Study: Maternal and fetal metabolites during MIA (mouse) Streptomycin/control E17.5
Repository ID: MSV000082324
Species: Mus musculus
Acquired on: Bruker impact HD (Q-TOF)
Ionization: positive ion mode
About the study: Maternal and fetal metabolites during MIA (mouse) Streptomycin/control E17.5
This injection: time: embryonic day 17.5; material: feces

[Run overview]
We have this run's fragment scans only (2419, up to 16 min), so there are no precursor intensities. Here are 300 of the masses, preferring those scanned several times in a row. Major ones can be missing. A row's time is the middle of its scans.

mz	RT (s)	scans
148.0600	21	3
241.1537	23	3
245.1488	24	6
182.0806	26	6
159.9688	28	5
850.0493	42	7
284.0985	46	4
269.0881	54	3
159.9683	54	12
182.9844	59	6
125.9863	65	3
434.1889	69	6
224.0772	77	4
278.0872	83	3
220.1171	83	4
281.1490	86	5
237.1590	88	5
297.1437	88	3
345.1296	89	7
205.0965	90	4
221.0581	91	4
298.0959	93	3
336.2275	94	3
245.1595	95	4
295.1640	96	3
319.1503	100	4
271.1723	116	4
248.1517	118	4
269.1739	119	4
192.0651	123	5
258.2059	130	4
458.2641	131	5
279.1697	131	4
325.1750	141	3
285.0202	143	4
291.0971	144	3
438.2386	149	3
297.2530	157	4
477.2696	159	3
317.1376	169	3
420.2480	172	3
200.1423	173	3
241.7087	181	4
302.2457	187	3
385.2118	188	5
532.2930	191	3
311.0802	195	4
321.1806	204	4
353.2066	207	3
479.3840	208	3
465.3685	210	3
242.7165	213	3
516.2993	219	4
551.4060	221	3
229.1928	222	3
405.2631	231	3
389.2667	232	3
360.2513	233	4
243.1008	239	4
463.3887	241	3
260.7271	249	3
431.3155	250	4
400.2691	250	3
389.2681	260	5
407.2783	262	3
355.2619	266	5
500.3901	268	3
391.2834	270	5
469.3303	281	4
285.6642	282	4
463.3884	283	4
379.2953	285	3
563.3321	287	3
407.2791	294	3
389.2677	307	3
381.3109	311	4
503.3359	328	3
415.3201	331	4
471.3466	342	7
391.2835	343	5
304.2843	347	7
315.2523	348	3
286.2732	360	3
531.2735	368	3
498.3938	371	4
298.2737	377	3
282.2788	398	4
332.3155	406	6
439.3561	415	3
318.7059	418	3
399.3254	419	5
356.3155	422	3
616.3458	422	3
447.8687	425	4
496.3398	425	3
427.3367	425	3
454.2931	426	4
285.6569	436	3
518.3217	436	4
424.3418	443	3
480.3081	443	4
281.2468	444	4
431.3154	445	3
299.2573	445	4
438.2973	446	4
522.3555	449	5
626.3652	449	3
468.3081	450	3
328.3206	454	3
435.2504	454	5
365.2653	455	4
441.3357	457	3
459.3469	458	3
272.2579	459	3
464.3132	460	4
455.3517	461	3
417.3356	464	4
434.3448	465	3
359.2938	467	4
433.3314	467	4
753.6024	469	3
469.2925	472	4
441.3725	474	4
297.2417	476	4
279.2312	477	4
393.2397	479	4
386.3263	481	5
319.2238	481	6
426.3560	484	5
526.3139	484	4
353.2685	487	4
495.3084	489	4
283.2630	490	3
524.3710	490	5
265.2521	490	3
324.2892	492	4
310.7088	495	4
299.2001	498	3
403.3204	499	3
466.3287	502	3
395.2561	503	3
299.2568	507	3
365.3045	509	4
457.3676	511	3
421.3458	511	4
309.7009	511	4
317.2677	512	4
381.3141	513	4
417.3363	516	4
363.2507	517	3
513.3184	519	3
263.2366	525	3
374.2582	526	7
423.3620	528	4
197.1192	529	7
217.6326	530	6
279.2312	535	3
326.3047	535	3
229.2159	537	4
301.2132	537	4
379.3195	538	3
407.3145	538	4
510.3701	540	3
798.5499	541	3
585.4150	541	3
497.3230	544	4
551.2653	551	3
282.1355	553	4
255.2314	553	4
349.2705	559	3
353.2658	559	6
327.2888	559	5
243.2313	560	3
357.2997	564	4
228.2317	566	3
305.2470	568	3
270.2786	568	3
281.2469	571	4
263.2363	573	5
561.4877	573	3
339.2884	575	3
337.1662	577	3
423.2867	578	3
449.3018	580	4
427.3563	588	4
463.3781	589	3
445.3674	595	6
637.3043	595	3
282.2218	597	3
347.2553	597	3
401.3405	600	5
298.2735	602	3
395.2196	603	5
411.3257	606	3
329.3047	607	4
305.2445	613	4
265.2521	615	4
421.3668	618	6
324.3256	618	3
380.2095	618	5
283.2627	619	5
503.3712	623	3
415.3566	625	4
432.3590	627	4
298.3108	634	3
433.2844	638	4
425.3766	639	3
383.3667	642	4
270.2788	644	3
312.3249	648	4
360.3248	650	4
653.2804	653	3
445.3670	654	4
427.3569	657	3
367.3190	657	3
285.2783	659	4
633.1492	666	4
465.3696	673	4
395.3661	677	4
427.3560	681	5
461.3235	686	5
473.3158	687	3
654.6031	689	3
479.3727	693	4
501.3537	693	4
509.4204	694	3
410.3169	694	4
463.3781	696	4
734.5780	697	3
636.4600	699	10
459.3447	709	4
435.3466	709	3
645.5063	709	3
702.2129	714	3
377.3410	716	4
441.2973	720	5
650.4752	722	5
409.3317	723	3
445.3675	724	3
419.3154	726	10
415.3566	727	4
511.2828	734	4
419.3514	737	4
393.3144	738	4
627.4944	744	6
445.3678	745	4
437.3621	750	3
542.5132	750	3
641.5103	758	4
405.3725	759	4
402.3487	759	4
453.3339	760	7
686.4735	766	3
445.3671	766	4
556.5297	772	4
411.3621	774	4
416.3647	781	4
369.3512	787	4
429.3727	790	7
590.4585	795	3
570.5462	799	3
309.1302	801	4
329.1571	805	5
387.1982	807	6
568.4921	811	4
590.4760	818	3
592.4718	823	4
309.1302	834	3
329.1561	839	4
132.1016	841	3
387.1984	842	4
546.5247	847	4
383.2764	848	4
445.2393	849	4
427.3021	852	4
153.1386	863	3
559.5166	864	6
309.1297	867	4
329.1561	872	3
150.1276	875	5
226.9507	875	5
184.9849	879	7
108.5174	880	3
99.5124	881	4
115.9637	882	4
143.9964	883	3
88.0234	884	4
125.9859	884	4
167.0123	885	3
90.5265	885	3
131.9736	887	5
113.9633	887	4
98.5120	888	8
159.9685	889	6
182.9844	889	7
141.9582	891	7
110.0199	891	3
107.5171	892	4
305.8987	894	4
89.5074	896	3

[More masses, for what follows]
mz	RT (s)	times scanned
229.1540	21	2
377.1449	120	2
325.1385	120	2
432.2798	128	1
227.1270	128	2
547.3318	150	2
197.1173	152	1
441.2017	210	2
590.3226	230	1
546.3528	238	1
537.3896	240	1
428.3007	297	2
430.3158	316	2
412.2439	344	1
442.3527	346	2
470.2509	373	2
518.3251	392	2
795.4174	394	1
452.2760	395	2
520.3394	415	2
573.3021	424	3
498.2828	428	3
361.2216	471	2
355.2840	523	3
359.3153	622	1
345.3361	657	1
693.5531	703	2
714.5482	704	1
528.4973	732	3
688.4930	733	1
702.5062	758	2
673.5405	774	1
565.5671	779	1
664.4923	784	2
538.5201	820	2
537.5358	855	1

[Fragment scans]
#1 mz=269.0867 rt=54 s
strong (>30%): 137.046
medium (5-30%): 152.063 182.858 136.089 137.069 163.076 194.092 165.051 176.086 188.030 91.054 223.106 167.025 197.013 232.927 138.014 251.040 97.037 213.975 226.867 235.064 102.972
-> [M+H]+ of C10H12N4O5, probably Inosine, O=c1nc[nH]c2c1ncn2C1OC(CO)C(O)C1O. This scan alone may not settle the call. (p = 0.78).
Fragment ions:
194.092 = C9H12N3O2+ (loss of CHNO3)
188.030 = C5H6N3O5+ (loss of C5H7N)
165.051 = C4H9N2O5+
137.046 = C5H5N4O+ (piece *n1cnc2c(=O)nc[nH]c21)
91.054 = C7H7+
Possible structures for C10H12N4O5 [M+H]+ (probability):
Inosine, O=c1nc[nH]c2c1ncn2C1OC(CO)C(O)C1O, p=0.78
something else, p=0.22

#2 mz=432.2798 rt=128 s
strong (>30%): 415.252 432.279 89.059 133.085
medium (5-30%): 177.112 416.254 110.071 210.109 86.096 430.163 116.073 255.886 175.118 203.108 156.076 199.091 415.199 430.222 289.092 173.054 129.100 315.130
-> [M+NH4]+ of C18H38O10, probably Nonaethylene glycol, OCCOCCOCCOCCOCCOCCOCCOCCOCCO. (p = 0.81). Class: Organooxygen compounds. This scan alone may not settle the call.
Fragment ions:
432.279 = C18H42NO10+ (precursor)
415.252 = C18H39O10+ (loss of NH3)
177.112 = C8H17O4+ (piece *CCOCCOCCOCCO)
133.085 = C6H13O3+ (piece *CCOCCOCCO)
89.059 = C4H9O2+ (piece *CCOCCO)
Possible structures for C18H38O10 [M+NH4]+ (probability):
Nonaethylene glycol, OCCOCCOCCOCCOCCOCCOCCOCCOCCO, p=0.81
something else, p=0.19

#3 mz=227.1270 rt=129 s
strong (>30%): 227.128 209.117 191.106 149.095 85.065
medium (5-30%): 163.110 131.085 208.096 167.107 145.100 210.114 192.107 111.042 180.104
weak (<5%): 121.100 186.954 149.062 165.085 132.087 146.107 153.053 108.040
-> Tentatively 12-hydroxyjasmonic acid, O=C(O)CC1CCC(=O)C1CC=CCCO or a related isomer (C12H18O4, [M+H]+). (p = 0.69).
Fragment ions:
227.128 = C12H19O4+ (precursor)
209.117 = C12H17O3+ (loss of H2O)
191.106 = C12H15O2+ (loss of 2 H2O)
167.107 = C10H15O2+ (loss of C2H4O2)
153.053 = C8H9O3+ (loss of C4H10O)
149.095 = C10H13O+ (loss of C2H6O3)
145.100 = C11H13+
131.085 = C10H11+
121.100 = C9H13+
85.065 = C5H9O+
Possible structures for C12H18O4 [M+H]+ (probability):
12-hydroxyjasmonic acid, O=C(O)CC1CCC(=O)C1CC=CCCO, p=0.45
4'-hydroxyjasmonic acid, CC(O)C=CCC1C(=O)CCC1CC(=O)O, p=0.03
something else, p=0.52

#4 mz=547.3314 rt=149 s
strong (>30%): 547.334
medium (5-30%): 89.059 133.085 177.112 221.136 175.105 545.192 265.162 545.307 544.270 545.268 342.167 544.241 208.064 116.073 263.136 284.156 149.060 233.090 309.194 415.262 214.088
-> [M+H]+ of C24H50O13; best candidate, uncertain: dodecaethylene glycol, OCCOCCOCCOCCOCCOCCOCCOCCOCCOCCOCCOCCO.

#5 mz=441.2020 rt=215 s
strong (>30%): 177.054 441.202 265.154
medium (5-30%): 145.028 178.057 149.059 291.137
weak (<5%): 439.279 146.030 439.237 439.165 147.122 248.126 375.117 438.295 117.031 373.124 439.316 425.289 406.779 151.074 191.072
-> C24H28N2O6, [M+H]+: Diferuloyl putrescine or an isomer (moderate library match). COc1cc(C=CC(=O)NCCCCNC(=O)C=Cc2ccc(O)c(OC)c2)ccc1O.
Fragment ions:
441.202 = C24H29N2O6+ (precursor)
291.137 = C20H19O2+
265.154 = C14H21N2O3+
177.054 = C10H9O3+
149.059 = C9H9O2+
145.028 = C9H5O2+

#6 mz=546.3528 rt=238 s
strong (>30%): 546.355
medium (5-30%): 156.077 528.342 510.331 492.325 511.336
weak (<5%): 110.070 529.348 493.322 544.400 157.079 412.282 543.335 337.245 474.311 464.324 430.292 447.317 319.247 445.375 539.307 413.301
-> His-CA, CC(CCC(=O)NC(Cc1cnc[nH]1)C(=O)O)C1CCC2C3C(O)CC4CC(O)CCC4(C)C3CC(O)C12C or a close isomer (C30H47N3O6, [M+H]+). (p = 0.93). Class: Steroids and steroid derivatives.
Fragment ions:
546.355 = C30H48N3O6+ (precursor)
528.342 = C30H46N3O5+ (loss of H2O)
510.331 = C30H44N3O4+ (loss of 2 H2O)
474.311 = C30H40N3O2+
413.301 = C22H41N2O5+
412.282 = C26H38NO3+
319.247 = C17H35O5+
156.077 = C6H10N3O2+
Possible structures for C30H47N3O6 [M+H]+ (probability):
His-CA, CC(CCC(=O)NC(Cc1cnc[nH]1)C(=O)O)C1CCC2C3C(O)CC4CC(O)CCC4(C)C3CC(O)C12C, p=0.50
something else, p=0.50

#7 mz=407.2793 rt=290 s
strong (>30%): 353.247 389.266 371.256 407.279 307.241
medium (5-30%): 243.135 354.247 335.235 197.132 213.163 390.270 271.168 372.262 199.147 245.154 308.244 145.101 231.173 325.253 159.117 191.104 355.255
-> Formula C24H38O5, ion [M+H]+. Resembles 3-alpha-7-beta-12-keto (CC(CCC(=O)O)C1CCC2C3C(O)CC4CC(O)CCC4(C)C3CC(=O)C12C) but not peak for peak; possibly an isomer.
Fragment ions:
407.279 = C24H39O5+ (precursor)
353.247 = C24H33O2+ (loss of 3 H2O)
325.253 = C23H33O+
307.241 = C23H31+
245.154 = C16H21O2+
231.173 = C16H23O+
213.163 = C16H21+
199.147 = C15H19+
197.132 = C15H17+
159.117 = C12H15+
145.101 = C11H13+

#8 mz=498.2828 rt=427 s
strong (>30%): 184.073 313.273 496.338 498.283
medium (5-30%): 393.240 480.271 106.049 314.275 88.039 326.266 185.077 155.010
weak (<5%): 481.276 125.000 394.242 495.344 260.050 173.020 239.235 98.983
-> Lipid LPS 16:0 (C22H44NO9P, [M+H]+); chains and positions are not fixed. (p = 0.91).
Fragment ions:
498.283 = C22H45NO9P+ (precursor)
480.271 = C22H43NO8P+ (loss of H2O)
393.240 = C19H38O6P+
313.273 = C19H37O3+
184.073 = C5H15NO4P+
155.010 = C3H8O5P+
125.000 = C2H6O4P+
106.049 = C3H8NO3+
88.039 = C3H6NO2+

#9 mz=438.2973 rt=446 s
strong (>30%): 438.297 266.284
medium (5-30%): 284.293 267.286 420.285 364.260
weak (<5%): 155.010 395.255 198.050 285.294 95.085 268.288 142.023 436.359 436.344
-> Level 3: C21H44NO6P | [M+H]+ | LPE O-16:1 or isomer. Class: ether lysophosphatidylethanolamine.
Fragment ions:
438.297 = C21H45NO6P+ (precursor)
420.285 = C21H43NO5P+ (loss of H2O)
364.260 = C18H39NO4P+ (loss of C3H6O2)
284.293 = C18H38NO+
266.284 = C18H36N+
155.010 = C3H8O5P+
95.085 = C7H11+

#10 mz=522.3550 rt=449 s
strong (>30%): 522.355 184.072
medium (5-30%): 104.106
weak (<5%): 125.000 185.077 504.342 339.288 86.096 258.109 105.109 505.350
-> lysophosphatidylcholine; LPC 18:1; C26H52NO7P; [M+H]+.
Fragment ions:
522.355 = C26H53NO7P+ (precursor)
504.342 = C26H51NO6P+ (loss of H2O)
339.288 = C21H39O3+
184.072 = C5H15NO4P+
125.000 = C2H6O4P+
104.106 = C5H14NO+

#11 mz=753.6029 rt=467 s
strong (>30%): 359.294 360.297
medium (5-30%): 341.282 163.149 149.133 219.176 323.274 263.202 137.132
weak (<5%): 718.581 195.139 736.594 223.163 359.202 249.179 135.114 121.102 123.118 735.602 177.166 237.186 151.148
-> [2M+H]+ of Lithocholic acid (C24H40O3); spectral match. CC(CCC(=O)O)C1CCC2C3CCC4CC(O)CCC4(C)C3CCC12C. Compound class: Lipids and lipid-like molecules > Steroids and steroid derivatives.
Fragment ions:
359.294 = C24H39O2+
341.282 = C24H37O+
323.274 = C24H35+
151.148 = C11H19+
149.133 = C11H17+
137.132 = C10H17+

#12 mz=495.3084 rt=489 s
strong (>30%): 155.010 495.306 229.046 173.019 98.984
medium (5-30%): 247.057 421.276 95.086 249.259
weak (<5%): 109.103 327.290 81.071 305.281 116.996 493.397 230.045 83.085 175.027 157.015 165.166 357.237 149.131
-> Likely the lipid LPG O-18:2 (C24H47O8P, [M+H]+). (p = 0.74).
Fragment ions:
495.306 = C24H48O8P+ (precursor)
247.057 = C6H16O8P+
229.046 = C6H14O7P+
155.010 = C3H8O5P+
98.984 = H4O4P+
95.086 = C7H11+

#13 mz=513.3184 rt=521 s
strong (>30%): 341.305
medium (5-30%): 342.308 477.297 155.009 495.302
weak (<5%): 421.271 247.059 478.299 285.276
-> A weak lead: LPG 18:0, C24H49O9P, [M+H]+. (p = 0.52).
Fragment ions:
477.297 = C24H46O7P+ (loss of 2 H2O)
341.305 = C21H41O3+
155.009 = C3H8O5P+

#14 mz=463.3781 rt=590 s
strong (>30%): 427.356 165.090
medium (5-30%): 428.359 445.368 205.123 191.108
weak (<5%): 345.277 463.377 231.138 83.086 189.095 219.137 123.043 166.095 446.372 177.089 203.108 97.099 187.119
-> Tentatively Cc1c(C)c2c(c(C)c1O)CCC(C)(CCCC(C)CCCC(C)(O)CCCC(C)(C)O)O2 or a related isomer (C29H50O4, [M+H]+). (p = 0.51). Class: Prenol lipids.
Fragment ions:
463.377 = C29H51O4+ (precursor)
427.356 = C29H47O2+ (loss of 2 H2O)
165.090 = C10H13O2+
Possible structures for C29H50O4 [M+H]+ (probability):
Cc1c(C)c2c(c(C)c1O)CCC(C)(CCCC(C)CCCC(C)(O)CCCC(C)(C)O)O2, p=0.37
CC1=C(C)C(=O)C(CCC(C)(O)CCCC(C)CCCC(C)CCCC(C)(C)O)=C(C)C1=O, p=0.10
Cc1c(C)c2c(c(C)c1O)CCC(C)(CCCC(C)CC(O)CC(C)CCCC(C)(C)O)O2, p=0.09
Cc1c(C)c2c(c(C)c1O)CC(O)C(C)(CCCC(C)CCCC(C)CCCC(C)CO)O2 (in silico), p=0.04
something else, p=0.40

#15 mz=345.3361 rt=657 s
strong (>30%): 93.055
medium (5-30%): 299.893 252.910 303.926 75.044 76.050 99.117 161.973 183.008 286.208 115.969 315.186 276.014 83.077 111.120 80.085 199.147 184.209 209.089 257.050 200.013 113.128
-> Likely the lipid MG O-18:0 (C21H44O3, [M+H]+). (p = 0.81).
Fragment ions:
99.117 = C7H15+
93.055 = C3H9O3+
75.044 = C3H7O2+

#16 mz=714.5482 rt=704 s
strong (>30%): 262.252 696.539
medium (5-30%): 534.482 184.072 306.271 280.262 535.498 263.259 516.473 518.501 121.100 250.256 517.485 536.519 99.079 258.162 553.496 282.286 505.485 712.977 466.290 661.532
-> A weak lead: HexCer 34:2;O3, C40H75NO9, [M+H]+. (p = 0.66).
Fragment ions:
696.539 = C40H74NO8+ (loss of H2O)
553.496 = C38H65O2+
536.519 = C38H66N+
517.485 = C34H63NO2+•
280.262 = C18H34NO+
262.252 = C18H32N+
258.162 = C17H22O2+•
121.100 = C9H13+

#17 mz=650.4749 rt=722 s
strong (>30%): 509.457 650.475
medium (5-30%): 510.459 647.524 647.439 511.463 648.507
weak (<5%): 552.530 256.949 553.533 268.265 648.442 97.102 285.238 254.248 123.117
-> phosphatidylethanolamine; PE 29:0; C34H68NO8P; [M+H]+.
Fragment ions:
650.475 = C34H69NO8P+ (precursor)
509.457 = C32H61O4+

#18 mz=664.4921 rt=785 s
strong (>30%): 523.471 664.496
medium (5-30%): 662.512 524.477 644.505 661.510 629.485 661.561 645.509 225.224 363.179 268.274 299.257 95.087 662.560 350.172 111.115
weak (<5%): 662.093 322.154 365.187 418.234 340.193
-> [M+H]+ of PE 30:0, C35H70NO8P (rule-based lipid annotation).
Fragment ions:
664.496 = C35H71NO8P+ (precursor)
523.471 = C33H63O4+
365.187 = C20H30O4P+
350.172 = C15H29NO6P+
299.257 = C18H35O3+

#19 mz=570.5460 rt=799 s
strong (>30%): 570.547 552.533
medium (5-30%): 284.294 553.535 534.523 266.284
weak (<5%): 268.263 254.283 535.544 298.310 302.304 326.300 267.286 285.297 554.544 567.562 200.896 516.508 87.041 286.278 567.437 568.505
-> A weak lead: Cer 35:0;O3, C35H71NO4, [M+H]+. (p = 0.51).
Fragment ions:
570.547 = C35H72NO4+ (precursor)
552.533 = C35H70NO3+ (loss of H2O)
534.523 = C35H68NO2+ (loss of 2 H2O)
302.304 = C18H40NO2+
298.310 = C19H40NO+
284.294 = C18H38NO+
268.263 = C17H34NO+
266.284 = C18H36N+
254.283 = C17H36N+

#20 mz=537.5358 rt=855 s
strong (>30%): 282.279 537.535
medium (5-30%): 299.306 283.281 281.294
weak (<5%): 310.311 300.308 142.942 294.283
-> Tentatively N-[2-(hexadecanoylamino)ethyl]hexadecanamide, CCCCCCCCCCCCCCCC(=O)NCCNC(=O)CCCCCCCCCCCCCCC or a related isomer (C34H68N2O2, [M+H]+). (p = 0.51). Class: Fatty Acyls.
Fragment ions:
537.535 = C34H69N2O2+ (precursor)
299.306 = C18H39N2O+
282.279 = C18H36NO+
281.294 = C18H37N2+
Possible structures for C34H68N2O2 [M+H]+ (probability):
N-[2-(hexadecanoylamino)ethyl]hexadecanamide, CCCCCCCCCCCCCCCC(=O)NCCNC(=O)CCCCCCCCCCCCCCC, p=0.40
something else, p=0.60

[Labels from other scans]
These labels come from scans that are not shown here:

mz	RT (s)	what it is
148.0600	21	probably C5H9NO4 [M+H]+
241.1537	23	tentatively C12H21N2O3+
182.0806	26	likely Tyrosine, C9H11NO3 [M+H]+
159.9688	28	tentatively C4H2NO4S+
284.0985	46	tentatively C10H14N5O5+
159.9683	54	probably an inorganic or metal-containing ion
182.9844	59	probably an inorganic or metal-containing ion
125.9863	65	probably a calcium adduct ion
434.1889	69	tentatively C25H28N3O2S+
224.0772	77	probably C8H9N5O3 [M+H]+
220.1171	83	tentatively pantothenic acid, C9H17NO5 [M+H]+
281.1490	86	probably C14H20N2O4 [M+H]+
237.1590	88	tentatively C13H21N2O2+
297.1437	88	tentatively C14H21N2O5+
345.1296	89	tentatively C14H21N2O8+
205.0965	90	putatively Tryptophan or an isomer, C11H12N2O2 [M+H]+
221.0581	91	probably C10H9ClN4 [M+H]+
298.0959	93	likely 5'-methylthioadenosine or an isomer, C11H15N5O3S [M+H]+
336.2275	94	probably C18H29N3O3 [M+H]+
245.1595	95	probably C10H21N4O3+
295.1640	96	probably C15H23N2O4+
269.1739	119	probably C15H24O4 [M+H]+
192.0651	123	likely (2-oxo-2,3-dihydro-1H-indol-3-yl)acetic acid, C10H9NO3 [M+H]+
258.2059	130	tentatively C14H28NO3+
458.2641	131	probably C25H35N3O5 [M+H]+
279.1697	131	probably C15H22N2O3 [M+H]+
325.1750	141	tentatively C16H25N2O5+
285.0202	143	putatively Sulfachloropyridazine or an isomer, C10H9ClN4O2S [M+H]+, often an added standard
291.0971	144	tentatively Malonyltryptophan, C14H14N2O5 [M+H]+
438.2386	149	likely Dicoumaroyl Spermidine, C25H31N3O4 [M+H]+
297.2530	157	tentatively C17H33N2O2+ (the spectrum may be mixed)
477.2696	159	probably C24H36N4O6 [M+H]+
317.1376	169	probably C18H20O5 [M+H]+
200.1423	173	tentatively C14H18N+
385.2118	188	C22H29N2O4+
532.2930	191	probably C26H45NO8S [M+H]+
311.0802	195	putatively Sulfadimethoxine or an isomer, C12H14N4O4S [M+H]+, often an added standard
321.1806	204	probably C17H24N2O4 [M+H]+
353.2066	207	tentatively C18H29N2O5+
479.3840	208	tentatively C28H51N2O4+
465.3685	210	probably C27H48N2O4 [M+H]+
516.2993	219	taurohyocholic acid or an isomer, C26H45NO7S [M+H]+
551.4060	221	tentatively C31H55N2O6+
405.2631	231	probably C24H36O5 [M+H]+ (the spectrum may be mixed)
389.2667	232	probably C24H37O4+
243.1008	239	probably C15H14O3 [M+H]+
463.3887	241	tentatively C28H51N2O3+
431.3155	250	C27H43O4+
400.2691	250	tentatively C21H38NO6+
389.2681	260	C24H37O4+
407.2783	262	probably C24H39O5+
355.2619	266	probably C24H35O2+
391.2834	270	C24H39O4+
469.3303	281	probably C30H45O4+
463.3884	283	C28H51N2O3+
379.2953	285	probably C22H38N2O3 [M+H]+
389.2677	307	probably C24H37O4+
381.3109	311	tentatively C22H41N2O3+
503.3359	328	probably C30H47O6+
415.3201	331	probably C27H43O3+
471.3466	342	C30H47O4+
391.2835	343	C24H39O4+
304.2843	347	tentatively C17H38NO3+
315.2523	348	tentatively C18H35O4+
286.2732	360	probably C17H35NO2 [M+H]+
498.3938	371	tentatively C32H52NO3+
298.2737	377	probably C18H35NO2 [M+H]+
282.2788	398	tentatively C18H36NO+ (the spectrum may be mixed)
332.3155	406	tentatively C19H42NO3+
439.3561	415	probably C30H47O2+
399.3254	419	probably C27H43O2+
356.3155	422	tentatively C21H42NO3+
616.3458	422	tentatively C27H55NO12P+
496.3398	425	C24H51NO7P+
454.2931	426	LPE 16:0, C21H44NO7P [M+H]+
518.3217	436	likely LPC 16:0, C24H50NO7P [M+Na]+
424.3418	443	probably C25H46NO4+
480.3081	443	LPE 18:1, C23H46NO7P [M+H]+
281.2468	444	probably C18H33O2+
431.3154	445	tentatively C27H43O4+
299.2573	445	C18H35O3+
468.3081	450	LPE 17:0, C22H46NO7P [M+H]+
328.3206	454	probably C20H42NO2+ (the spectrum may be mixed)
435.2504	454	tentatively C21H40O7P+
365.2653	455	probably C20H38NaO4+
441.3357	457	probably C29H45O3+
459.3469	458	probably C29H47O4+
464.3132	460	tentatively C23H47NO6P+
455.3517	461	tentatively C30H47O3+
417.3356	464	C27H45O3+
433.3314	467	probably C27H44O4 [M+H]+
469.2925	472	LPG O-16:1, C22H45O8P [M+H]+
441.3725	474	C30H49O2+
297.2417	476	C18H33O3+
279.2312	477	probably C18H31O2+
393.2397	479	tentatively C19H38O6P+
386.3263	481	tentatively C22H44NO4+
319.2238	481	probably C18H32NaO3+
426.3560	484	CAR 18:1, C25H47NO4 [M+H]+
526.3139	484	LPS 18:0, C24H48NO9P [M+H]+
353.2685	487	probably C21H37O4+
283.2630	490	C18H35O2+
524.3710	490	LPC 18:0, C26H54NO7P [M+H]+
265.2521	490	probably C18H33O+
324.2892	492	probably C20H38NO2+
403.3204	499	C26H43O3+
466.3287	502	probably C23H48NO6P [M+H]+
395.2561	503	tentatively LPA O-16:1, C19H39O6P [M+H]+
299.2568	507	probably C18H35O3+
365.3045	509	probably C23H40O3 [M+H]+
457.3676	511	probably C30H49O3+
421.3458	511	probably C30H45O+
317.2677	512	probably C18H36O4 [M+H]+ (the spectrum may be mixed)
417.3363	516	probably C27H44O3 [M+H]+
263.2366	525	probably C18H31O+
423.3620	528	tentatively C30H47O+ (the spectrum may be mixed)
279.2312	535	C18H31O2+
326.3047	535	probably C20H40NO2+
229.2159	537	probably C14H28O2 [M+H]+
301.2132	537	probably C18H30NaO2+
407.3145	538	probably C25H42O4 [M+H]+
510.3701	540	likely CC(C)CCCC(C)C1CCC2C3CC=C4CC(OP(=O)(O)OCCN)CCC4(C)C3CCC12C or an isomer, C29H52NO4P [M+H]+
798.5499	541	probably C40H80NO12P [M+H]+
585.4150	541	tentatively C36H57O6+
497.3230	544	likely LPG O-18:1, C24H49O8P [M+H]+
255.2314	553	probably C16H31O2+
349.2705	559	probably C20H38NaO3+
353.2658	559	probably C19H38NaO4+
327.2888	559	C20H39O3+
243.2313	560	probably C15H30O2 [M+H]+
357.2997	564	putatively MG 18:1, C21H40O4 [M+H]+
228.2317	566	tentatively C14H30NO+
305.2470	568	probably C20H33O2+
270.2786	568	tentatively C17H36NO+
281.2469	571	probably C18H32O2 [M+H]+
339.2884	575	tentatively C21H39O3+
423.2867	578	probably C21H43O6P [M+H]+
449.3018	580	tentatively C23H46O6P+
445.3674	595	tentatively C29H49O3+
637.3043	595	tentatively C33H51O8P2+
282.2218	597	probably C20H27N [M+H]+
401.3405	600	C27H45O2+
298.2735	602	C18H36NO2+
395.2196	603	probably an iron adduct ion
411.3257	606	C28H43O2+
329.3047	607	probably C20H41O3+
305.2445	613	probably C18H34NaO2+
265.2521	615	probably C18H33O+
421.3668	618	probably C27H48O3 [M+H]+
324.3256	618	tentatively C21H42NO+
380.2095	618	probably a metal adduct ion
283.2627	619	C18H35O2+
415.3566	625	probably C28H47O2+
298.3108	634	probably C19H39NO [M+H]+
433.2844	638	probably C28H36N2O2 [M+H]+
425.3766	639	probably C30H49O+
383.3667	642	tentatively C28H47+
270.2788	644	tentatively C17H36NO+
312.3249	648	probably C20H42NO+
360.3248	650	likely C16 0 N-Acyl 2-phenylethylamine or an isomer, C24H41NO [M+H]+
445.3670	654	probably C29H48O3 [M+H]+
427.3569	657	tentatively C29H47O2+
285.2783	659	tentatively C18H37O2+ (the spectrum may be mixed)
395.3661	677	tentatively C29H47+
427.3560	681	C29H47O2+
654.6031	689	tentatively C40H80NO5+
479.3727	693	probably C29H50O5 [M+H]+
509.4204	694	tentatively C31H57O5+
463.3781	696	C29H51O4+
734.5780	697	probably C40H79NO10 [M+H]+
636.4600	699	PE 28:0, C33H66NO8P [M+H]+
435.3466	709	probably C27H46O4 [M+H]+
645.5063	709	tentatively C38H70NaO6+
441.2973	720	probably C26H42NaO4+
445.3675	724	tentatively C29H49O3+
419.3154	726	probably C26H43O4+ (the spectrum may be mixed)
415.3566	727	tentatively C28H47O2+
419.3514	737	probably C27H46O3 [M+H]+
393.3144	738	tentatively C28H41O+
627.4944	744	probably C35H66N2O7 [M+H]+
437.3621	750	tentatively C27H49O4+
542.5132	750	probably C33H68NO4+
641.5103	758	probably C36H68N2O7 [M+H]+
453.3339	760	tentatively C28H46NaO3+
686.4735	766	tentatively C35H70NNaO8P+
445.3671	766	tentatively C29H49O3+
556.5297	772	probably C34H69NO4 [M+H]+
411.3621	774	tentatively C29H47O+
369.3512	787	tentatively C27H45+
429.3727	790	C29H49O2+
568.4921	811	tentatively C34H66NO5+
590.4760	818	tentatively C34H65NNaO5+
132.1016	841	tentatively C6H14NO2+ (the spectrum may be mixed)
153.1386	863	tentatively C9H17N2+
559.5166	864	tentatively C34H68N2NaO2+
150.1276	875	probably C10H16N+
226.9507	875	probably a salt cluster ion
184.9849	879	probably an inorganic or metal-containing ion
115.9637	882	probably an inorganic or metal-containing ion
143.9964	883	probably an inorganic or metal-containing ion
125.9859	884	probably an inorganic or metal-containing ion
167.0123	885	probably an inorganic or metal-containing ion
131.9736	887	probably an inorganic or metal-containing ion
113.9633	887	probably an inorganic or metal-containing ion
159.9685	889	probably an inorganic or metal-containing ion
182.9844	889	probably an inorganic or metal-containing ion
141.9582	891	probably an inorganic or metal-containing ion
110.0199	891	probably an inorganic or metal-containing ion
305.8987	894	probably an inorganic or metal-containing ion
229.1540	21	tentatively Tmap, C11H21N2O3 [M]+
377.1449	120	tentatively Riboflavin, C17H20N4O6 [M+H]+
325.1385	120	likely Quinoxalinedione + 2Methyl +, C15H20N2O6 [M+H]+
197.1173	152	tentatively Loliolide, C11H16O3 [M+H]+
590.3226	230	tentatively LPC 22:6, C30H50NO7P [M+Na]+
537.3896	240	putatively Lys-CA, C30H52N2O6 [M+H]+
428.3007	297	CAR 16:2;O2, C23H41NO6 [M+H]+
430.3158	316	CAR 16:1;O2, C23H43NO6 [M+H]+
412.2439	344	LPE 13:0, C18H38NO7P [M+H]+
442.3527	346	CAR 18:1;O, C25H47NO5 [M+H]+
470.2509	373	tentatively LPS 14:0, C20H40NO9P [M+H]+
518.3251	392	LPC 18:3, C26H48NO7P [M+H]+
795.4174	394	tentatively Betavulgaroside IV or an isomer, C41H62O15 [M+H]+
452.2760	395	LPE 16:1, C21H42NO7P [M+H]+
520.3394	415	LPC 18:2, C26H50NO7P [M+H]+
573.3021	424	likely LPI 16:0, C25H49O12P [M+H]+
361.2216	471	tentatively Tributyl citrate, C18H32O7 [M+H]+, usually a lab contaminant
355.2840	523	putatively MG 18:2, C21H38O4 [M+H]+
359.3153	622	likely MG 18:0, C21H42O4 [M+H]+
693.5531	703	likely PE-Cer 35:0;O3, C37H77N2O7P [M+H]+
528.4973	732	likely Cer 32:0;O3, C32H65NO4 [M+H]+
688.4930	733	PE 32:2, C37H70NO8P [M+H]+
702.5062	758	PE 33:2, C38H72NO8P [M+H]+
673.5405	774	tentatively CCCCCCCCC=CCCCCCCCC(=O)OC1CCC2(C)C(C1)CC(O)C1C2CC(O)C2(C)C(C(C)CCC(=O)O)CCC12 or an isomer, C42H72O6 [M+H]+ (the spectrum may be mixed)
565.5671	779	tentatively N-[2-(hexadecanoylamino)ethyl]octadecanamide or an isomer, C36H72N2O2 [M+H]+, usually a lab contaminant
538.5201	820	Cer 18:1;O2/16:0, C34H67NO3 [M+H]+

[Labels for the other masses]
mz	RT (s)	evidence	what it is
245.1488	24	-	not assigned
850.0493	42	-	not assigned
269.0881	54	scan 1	likely Inosine, C10H12N4O5 [M+H]+
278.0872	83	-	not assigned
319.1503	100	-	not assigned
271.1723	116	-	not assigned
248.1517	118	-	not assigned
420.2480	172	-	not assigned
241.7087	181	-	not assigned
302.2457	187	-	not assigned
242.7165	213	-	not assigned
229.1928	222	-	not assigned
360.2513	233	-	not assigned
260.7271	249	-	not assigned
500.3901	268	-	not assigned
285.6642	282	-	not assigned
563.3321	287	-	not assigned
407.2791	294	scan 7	tentatively 3-alpha-7-beta-12-keto or an isomer, C24H38O5 [M+H]+
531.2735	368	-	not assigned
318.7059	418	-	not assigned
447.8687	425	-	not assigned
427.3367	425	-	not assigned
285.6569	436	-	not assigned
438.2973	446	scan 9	tentatively LPE O-16:1 or an isomer, C21H44NO6P [M+H]+
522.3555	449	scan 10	LPC 18:1, C26H52NO7P [M+H]+
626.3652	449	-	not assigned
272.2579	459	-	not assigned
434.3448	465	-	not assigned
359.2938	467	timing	probably [M+H-H2O]+ of the molecule that gives 753.6024 (putatively Lithocholic acid)
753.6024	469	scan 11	putatively Lithocholic acid, C24H40O3 [2M+H]+
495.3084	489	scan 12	likely LPG O-18:2, C24H47O8P [M+H]+
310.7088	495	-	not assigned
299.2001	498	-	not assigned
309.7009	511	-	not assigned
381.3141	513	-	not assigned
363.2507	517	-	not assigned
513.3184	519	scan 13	tentatively LPG 18:0, C24H49O9P [M+H]+
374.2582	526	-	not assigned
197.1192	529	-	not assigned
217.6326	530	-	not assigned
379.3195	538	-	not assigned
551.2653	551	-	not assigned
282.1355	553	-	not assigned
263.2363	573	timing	probably [M+H-H2O]+ of the molecule that gives 281.2469 (C18H32O2)
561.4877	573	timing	probably [2M+H]+ of the molecule that gives 281.2469 (C18H32O2)
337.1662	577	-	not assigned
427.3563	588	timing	probably [M+H-2H2O]+ of the molecule that gives 463.3781 (C29H50O4)
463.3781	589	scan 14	tentatively Cc1c(C)c2c(c(C)c1O)CCC(C)(CCCC(C)CCCC(C)(O)CCCC(C)(C)O)O2 or an isomer, C29H50O4 [M+H]+
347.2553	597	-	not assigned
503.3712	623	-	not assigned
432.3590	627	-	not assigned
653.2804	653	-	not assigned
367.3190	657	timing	probably [M+Na]+ of the molecule that gives 345.3361 (likely MG O-18:0)
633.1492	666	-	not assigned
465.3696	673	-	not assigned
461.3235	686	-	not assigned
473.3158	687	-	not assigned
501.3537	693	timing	probably [M+Na]+ of the molecule that gives 479.3727 (C29H50O5)
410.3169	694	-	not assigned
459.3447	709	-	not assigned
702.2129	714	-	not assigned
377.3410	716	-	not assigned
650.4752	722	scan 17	PE 29:0, C34H68NO8P [M+H]+
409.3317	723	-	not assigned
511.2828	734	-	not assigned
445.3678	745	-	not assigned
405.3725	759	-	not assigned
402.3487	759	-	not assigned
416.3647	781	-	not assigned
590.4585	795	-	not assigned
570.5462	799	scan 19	tentatively Cer 35:0;O3, C35H71NO4 [M+H]+
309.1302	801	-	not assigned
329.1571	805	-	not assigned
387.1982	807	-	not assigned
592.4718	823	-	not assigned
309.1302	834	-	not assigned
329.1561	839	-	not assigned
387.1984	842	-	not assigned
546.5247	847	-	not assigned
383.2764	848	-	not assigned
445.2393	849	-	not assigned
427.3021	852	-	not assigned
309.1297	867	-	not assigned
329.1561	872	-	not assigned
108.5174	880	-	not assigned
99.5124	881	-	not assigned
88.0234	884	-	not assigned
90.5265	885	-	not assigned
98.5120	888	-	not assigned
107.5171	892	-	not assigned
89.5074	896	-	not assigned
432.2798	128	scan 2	likely Nonaethylene glycol, C18H38O10 [M+NH4]+, usually a lab contaminant
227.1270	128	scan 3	tentatively 12-hydroxyjasmonic acid or an isomer, C12H18O4 [M+H]+
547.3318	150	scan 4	tentatively dodecaethylene glycol, C24H50O13 [M+H]+, usually a lab contaminant
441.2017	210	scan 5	tentatively Diferuloyl putrescine or an isomer, C24H28N2O6 [M+H]+
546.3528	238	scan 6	His-CA or an isomer, C30H47N3O6 [M+H]+
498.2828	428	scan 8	LPS 16:0, C22H44NO9P [M+H]+
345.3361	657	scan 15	likely MG O-18:0, C21H44O3 [M+H]+
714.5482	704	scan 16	tentatively HexCer 34:2;O3, C40H75NO9 [M+H]+
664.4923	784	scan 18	PE 30:0, C35H70NO8P [M+H]+
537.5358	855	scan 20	tentatively N-[2-(hexadecanoylamino)ethyl]hexadecanamide or an isomer, C34H68N2O2 [M+H]+, usually a lab contaminant

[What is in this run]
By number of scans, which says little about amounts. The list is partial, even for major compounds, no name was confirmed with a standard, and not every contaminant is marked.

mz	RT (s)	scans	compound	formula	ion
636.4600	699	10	PE 28:0	C33H66NO8P	[M+H]+
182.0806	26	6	likely Tyrosine	C9H11NO3	[M+H]+
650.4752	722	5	PE 29:0	C34H68NO8P	[M+H]+
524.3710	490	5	LPC 18:0	C26H54NO7P	[M+H]+
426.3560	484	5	CAR 18:1	C25H47NO4	[M+H]+
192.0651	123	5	likely (2-oxo-2,3-dihydro-1H-indol-3-yl)acetic acid	C10H9NO3	[M+H]+
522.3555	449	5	LPC 18:1	C26H52NO7P	[M+H]+
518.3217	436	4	likely LPC 16:0	C24H50NO7P	[M+Na]+
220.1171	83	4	tentatively pantothenic acid	C9H17NO5	[M+H]+
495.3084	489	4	likely LPG O-18:2	C24H47O8P	[M+H]+
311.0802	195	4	putatively Sulfadimethoxine or an isomer, often an added standard	C12H14N4O4S	[M+H]+
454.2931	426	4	LPE 16:0	C21H44NO7P	[M+H]+
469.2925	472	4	LPG O-16:1	C22H45O8P	[M+H]+
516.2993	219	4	taurohyocholic acid or an isomer	C26H45NO7S	[M+H]+
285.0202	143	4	putatively Sulfachloropyridazine or an isomer, often an added standard	C10H9ClN4O2S	[M+H]+
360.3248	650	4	likely C16 0 N-Acyl 2-phenylethylamine or an isomer	C24H41NO	[M+H]+
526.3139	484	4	LPS 18:0	C24H48NO9P	[M+H]+
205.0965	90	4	putatively Tryptophan or an isomer	C11H12N2O2	[M+H]+
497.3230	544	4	likely LPG O-18:1	C24H49O8P	[M+H]+
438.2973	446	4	tentatively LPE O-16:1 or an isomer	C21H44NO6P	[M+H]+
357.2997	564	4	putatively MG 18:1	C21H40O4	[M+H]+
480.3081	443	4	LPE 18:1	C23H46NO7P	[M+H]+
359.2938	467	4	putatively Lithocholic acid	C24H40O3	probably [M+H-H2O]+
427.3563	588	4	tentatively Cc1c(C)c2c(c(C)c1O)CCC(C)(CCCC(C)CCCC(C)(O)CCCC(C)(C)O)O2 or an isomer	C29H50O4	probably [M+H-2H2O]+
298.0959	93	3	likely 5'-methylthioadenosine or an isomer	C11H15N5O3S	[M+H]+
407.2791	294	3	tentatively 3-alpha-7-beta-12-keto or an isomer	C24H38O5	[M+H]+
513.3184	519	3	tentatively LPG 18:0	C24H49O9P	[M+H]+
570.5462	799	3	tentatively Cer 35:0;O3	C35H71NO4	[M+H]+
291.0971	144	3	tentatively Malonyltryptophan	C14H14N2O5	[M+H]+
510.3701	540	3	likely CC(C)CCCC(C)C1CCC2C3CC=C4CC(OP(=O)(O)OCCN)CCC4(C)C3CCC12C or an isomer	C29H52NO4P	[M+H]+
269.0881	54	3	likely Inosine	C10H12N4O5	[M+H]+
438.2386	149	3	likely Dicoumaroyl Spermidine	C25H31N3O4	[M+H]+
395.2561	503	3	tentatively LPA O-16:1	C19H39O6P	[M+H]+
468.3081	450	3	LPE 17:0	C22H46NO7P	[M+H]+
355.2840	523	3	putatively MG 18:2	C21H38O4	[M+H]+
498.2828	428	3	LPS 16:0	C22H44NO9P	[M+H]+
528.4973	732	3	likely Cer 32:0;O3	C32H65NO4	[M+H]+
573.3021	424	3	likely LPI 16:0	C25H49O12P	[M+H]+
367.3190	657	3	likely MG O-18:0	C21H44O3	probably [M+Na]+
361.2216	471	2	tentatively Tributyl citrate, usually a lab contaminant	C18H32O7	[M+H]+
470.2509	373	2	tentatively LPS 14:0	C20H40NO9P	[M+H]+
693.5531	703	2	likely PE-Cer 35:0;O3	C37H77N2O7P	[M+H]+
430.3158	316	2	CAR 16:1;O2	C23H43NO6	[M+H]+
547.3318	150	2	tentatively dodecaethylene glycol, usually a lab contaminant	C24H50O13	[M+H]+
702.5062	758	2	PE 33:2	C38H72NO8P	[M+H]+
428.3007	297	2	CAR 16:2;O2	C23H41NO6	[M+H]+
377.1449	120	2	tentatively Riboflavin	C17H20N4O6	[M+H]+
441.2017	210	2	tentatively Diferuloyl putrescine or an isomer	C24H28N2O6	[M+H]+
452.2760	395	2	LPE 16:1	C21H42NO7P	[M+H]+
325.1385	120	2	likely Quinoxalinedione + 2Methyl +	C15H20N2O6	[M+H]+
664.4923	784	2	PE 30:0	C35H70NO8P	[M+H]+
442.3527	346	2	CAR 18:1;O	C25H47NO5	[M+H]+
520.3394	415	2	LPC 18:2	C26H50NO7P	[M+H]+
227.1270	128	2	tentatively 12-hydroxyjasmonic acid or an isomer	C12H18O4	[M+H]+
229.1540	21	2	tentatively Tmap	C11H21N2O3	[M]+
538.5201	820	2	Cer 18:1;O2/16:0	C34H67NO3	[M+H]+
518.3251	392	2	LPC 18:3	C26H48NO7P	[M+H]+
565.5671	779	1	tentatively N-[2-(hexadecanoylamino)ethyl]octadecanamide or an isomer, usually a lab contaminant	C36H72N2O2	[M+H]+
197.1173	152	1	tentatively Loliolide	C11H16O3	[M+H]+
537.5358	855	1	tentatively N-[2-(hexadecanoylamino)ethyl]hexadecanamide or an isomer, usually a lab contaminant	C34H68N2O2	[M+H]+
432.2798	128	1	likely Nonaethylene glycol, usually a lab contaminant	C18H38O10	[M+NH4]+
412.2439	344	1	LPE 13:0	C18H38NO7P	[M+H]+
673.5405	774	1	tentatively CCCCCCCCC=CCCCCCCCC(=O)OC1CCC2(C)C(C1)CC(O)C1C2CC(O)C2(C)C(C(C)CCC(=O)O)CCC12 or an isomer (the spectrum may be mixed)	C42H72O6	[M+H]+
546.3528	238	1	His-CA or an isomer	C30H47N3O6	[M+H]+
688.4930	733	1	PE 32:2	C37H70NO8P	[M+H]+
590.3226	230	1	tentatively LPC 22:6	C30H50NO7P	[M+Na]+
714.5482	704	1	tentatively HexCer 34:2;O3	C40H75NO9	[M+H]+
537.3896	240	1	putatively Lys-CA	C30H52N2O6	[M+H]+
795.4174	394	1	tentatively Betavulgaroside IV or an isomer	C41H62O15	[M+H]+
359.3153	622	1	likely MG 18:0	C21H42O4	[M+H]+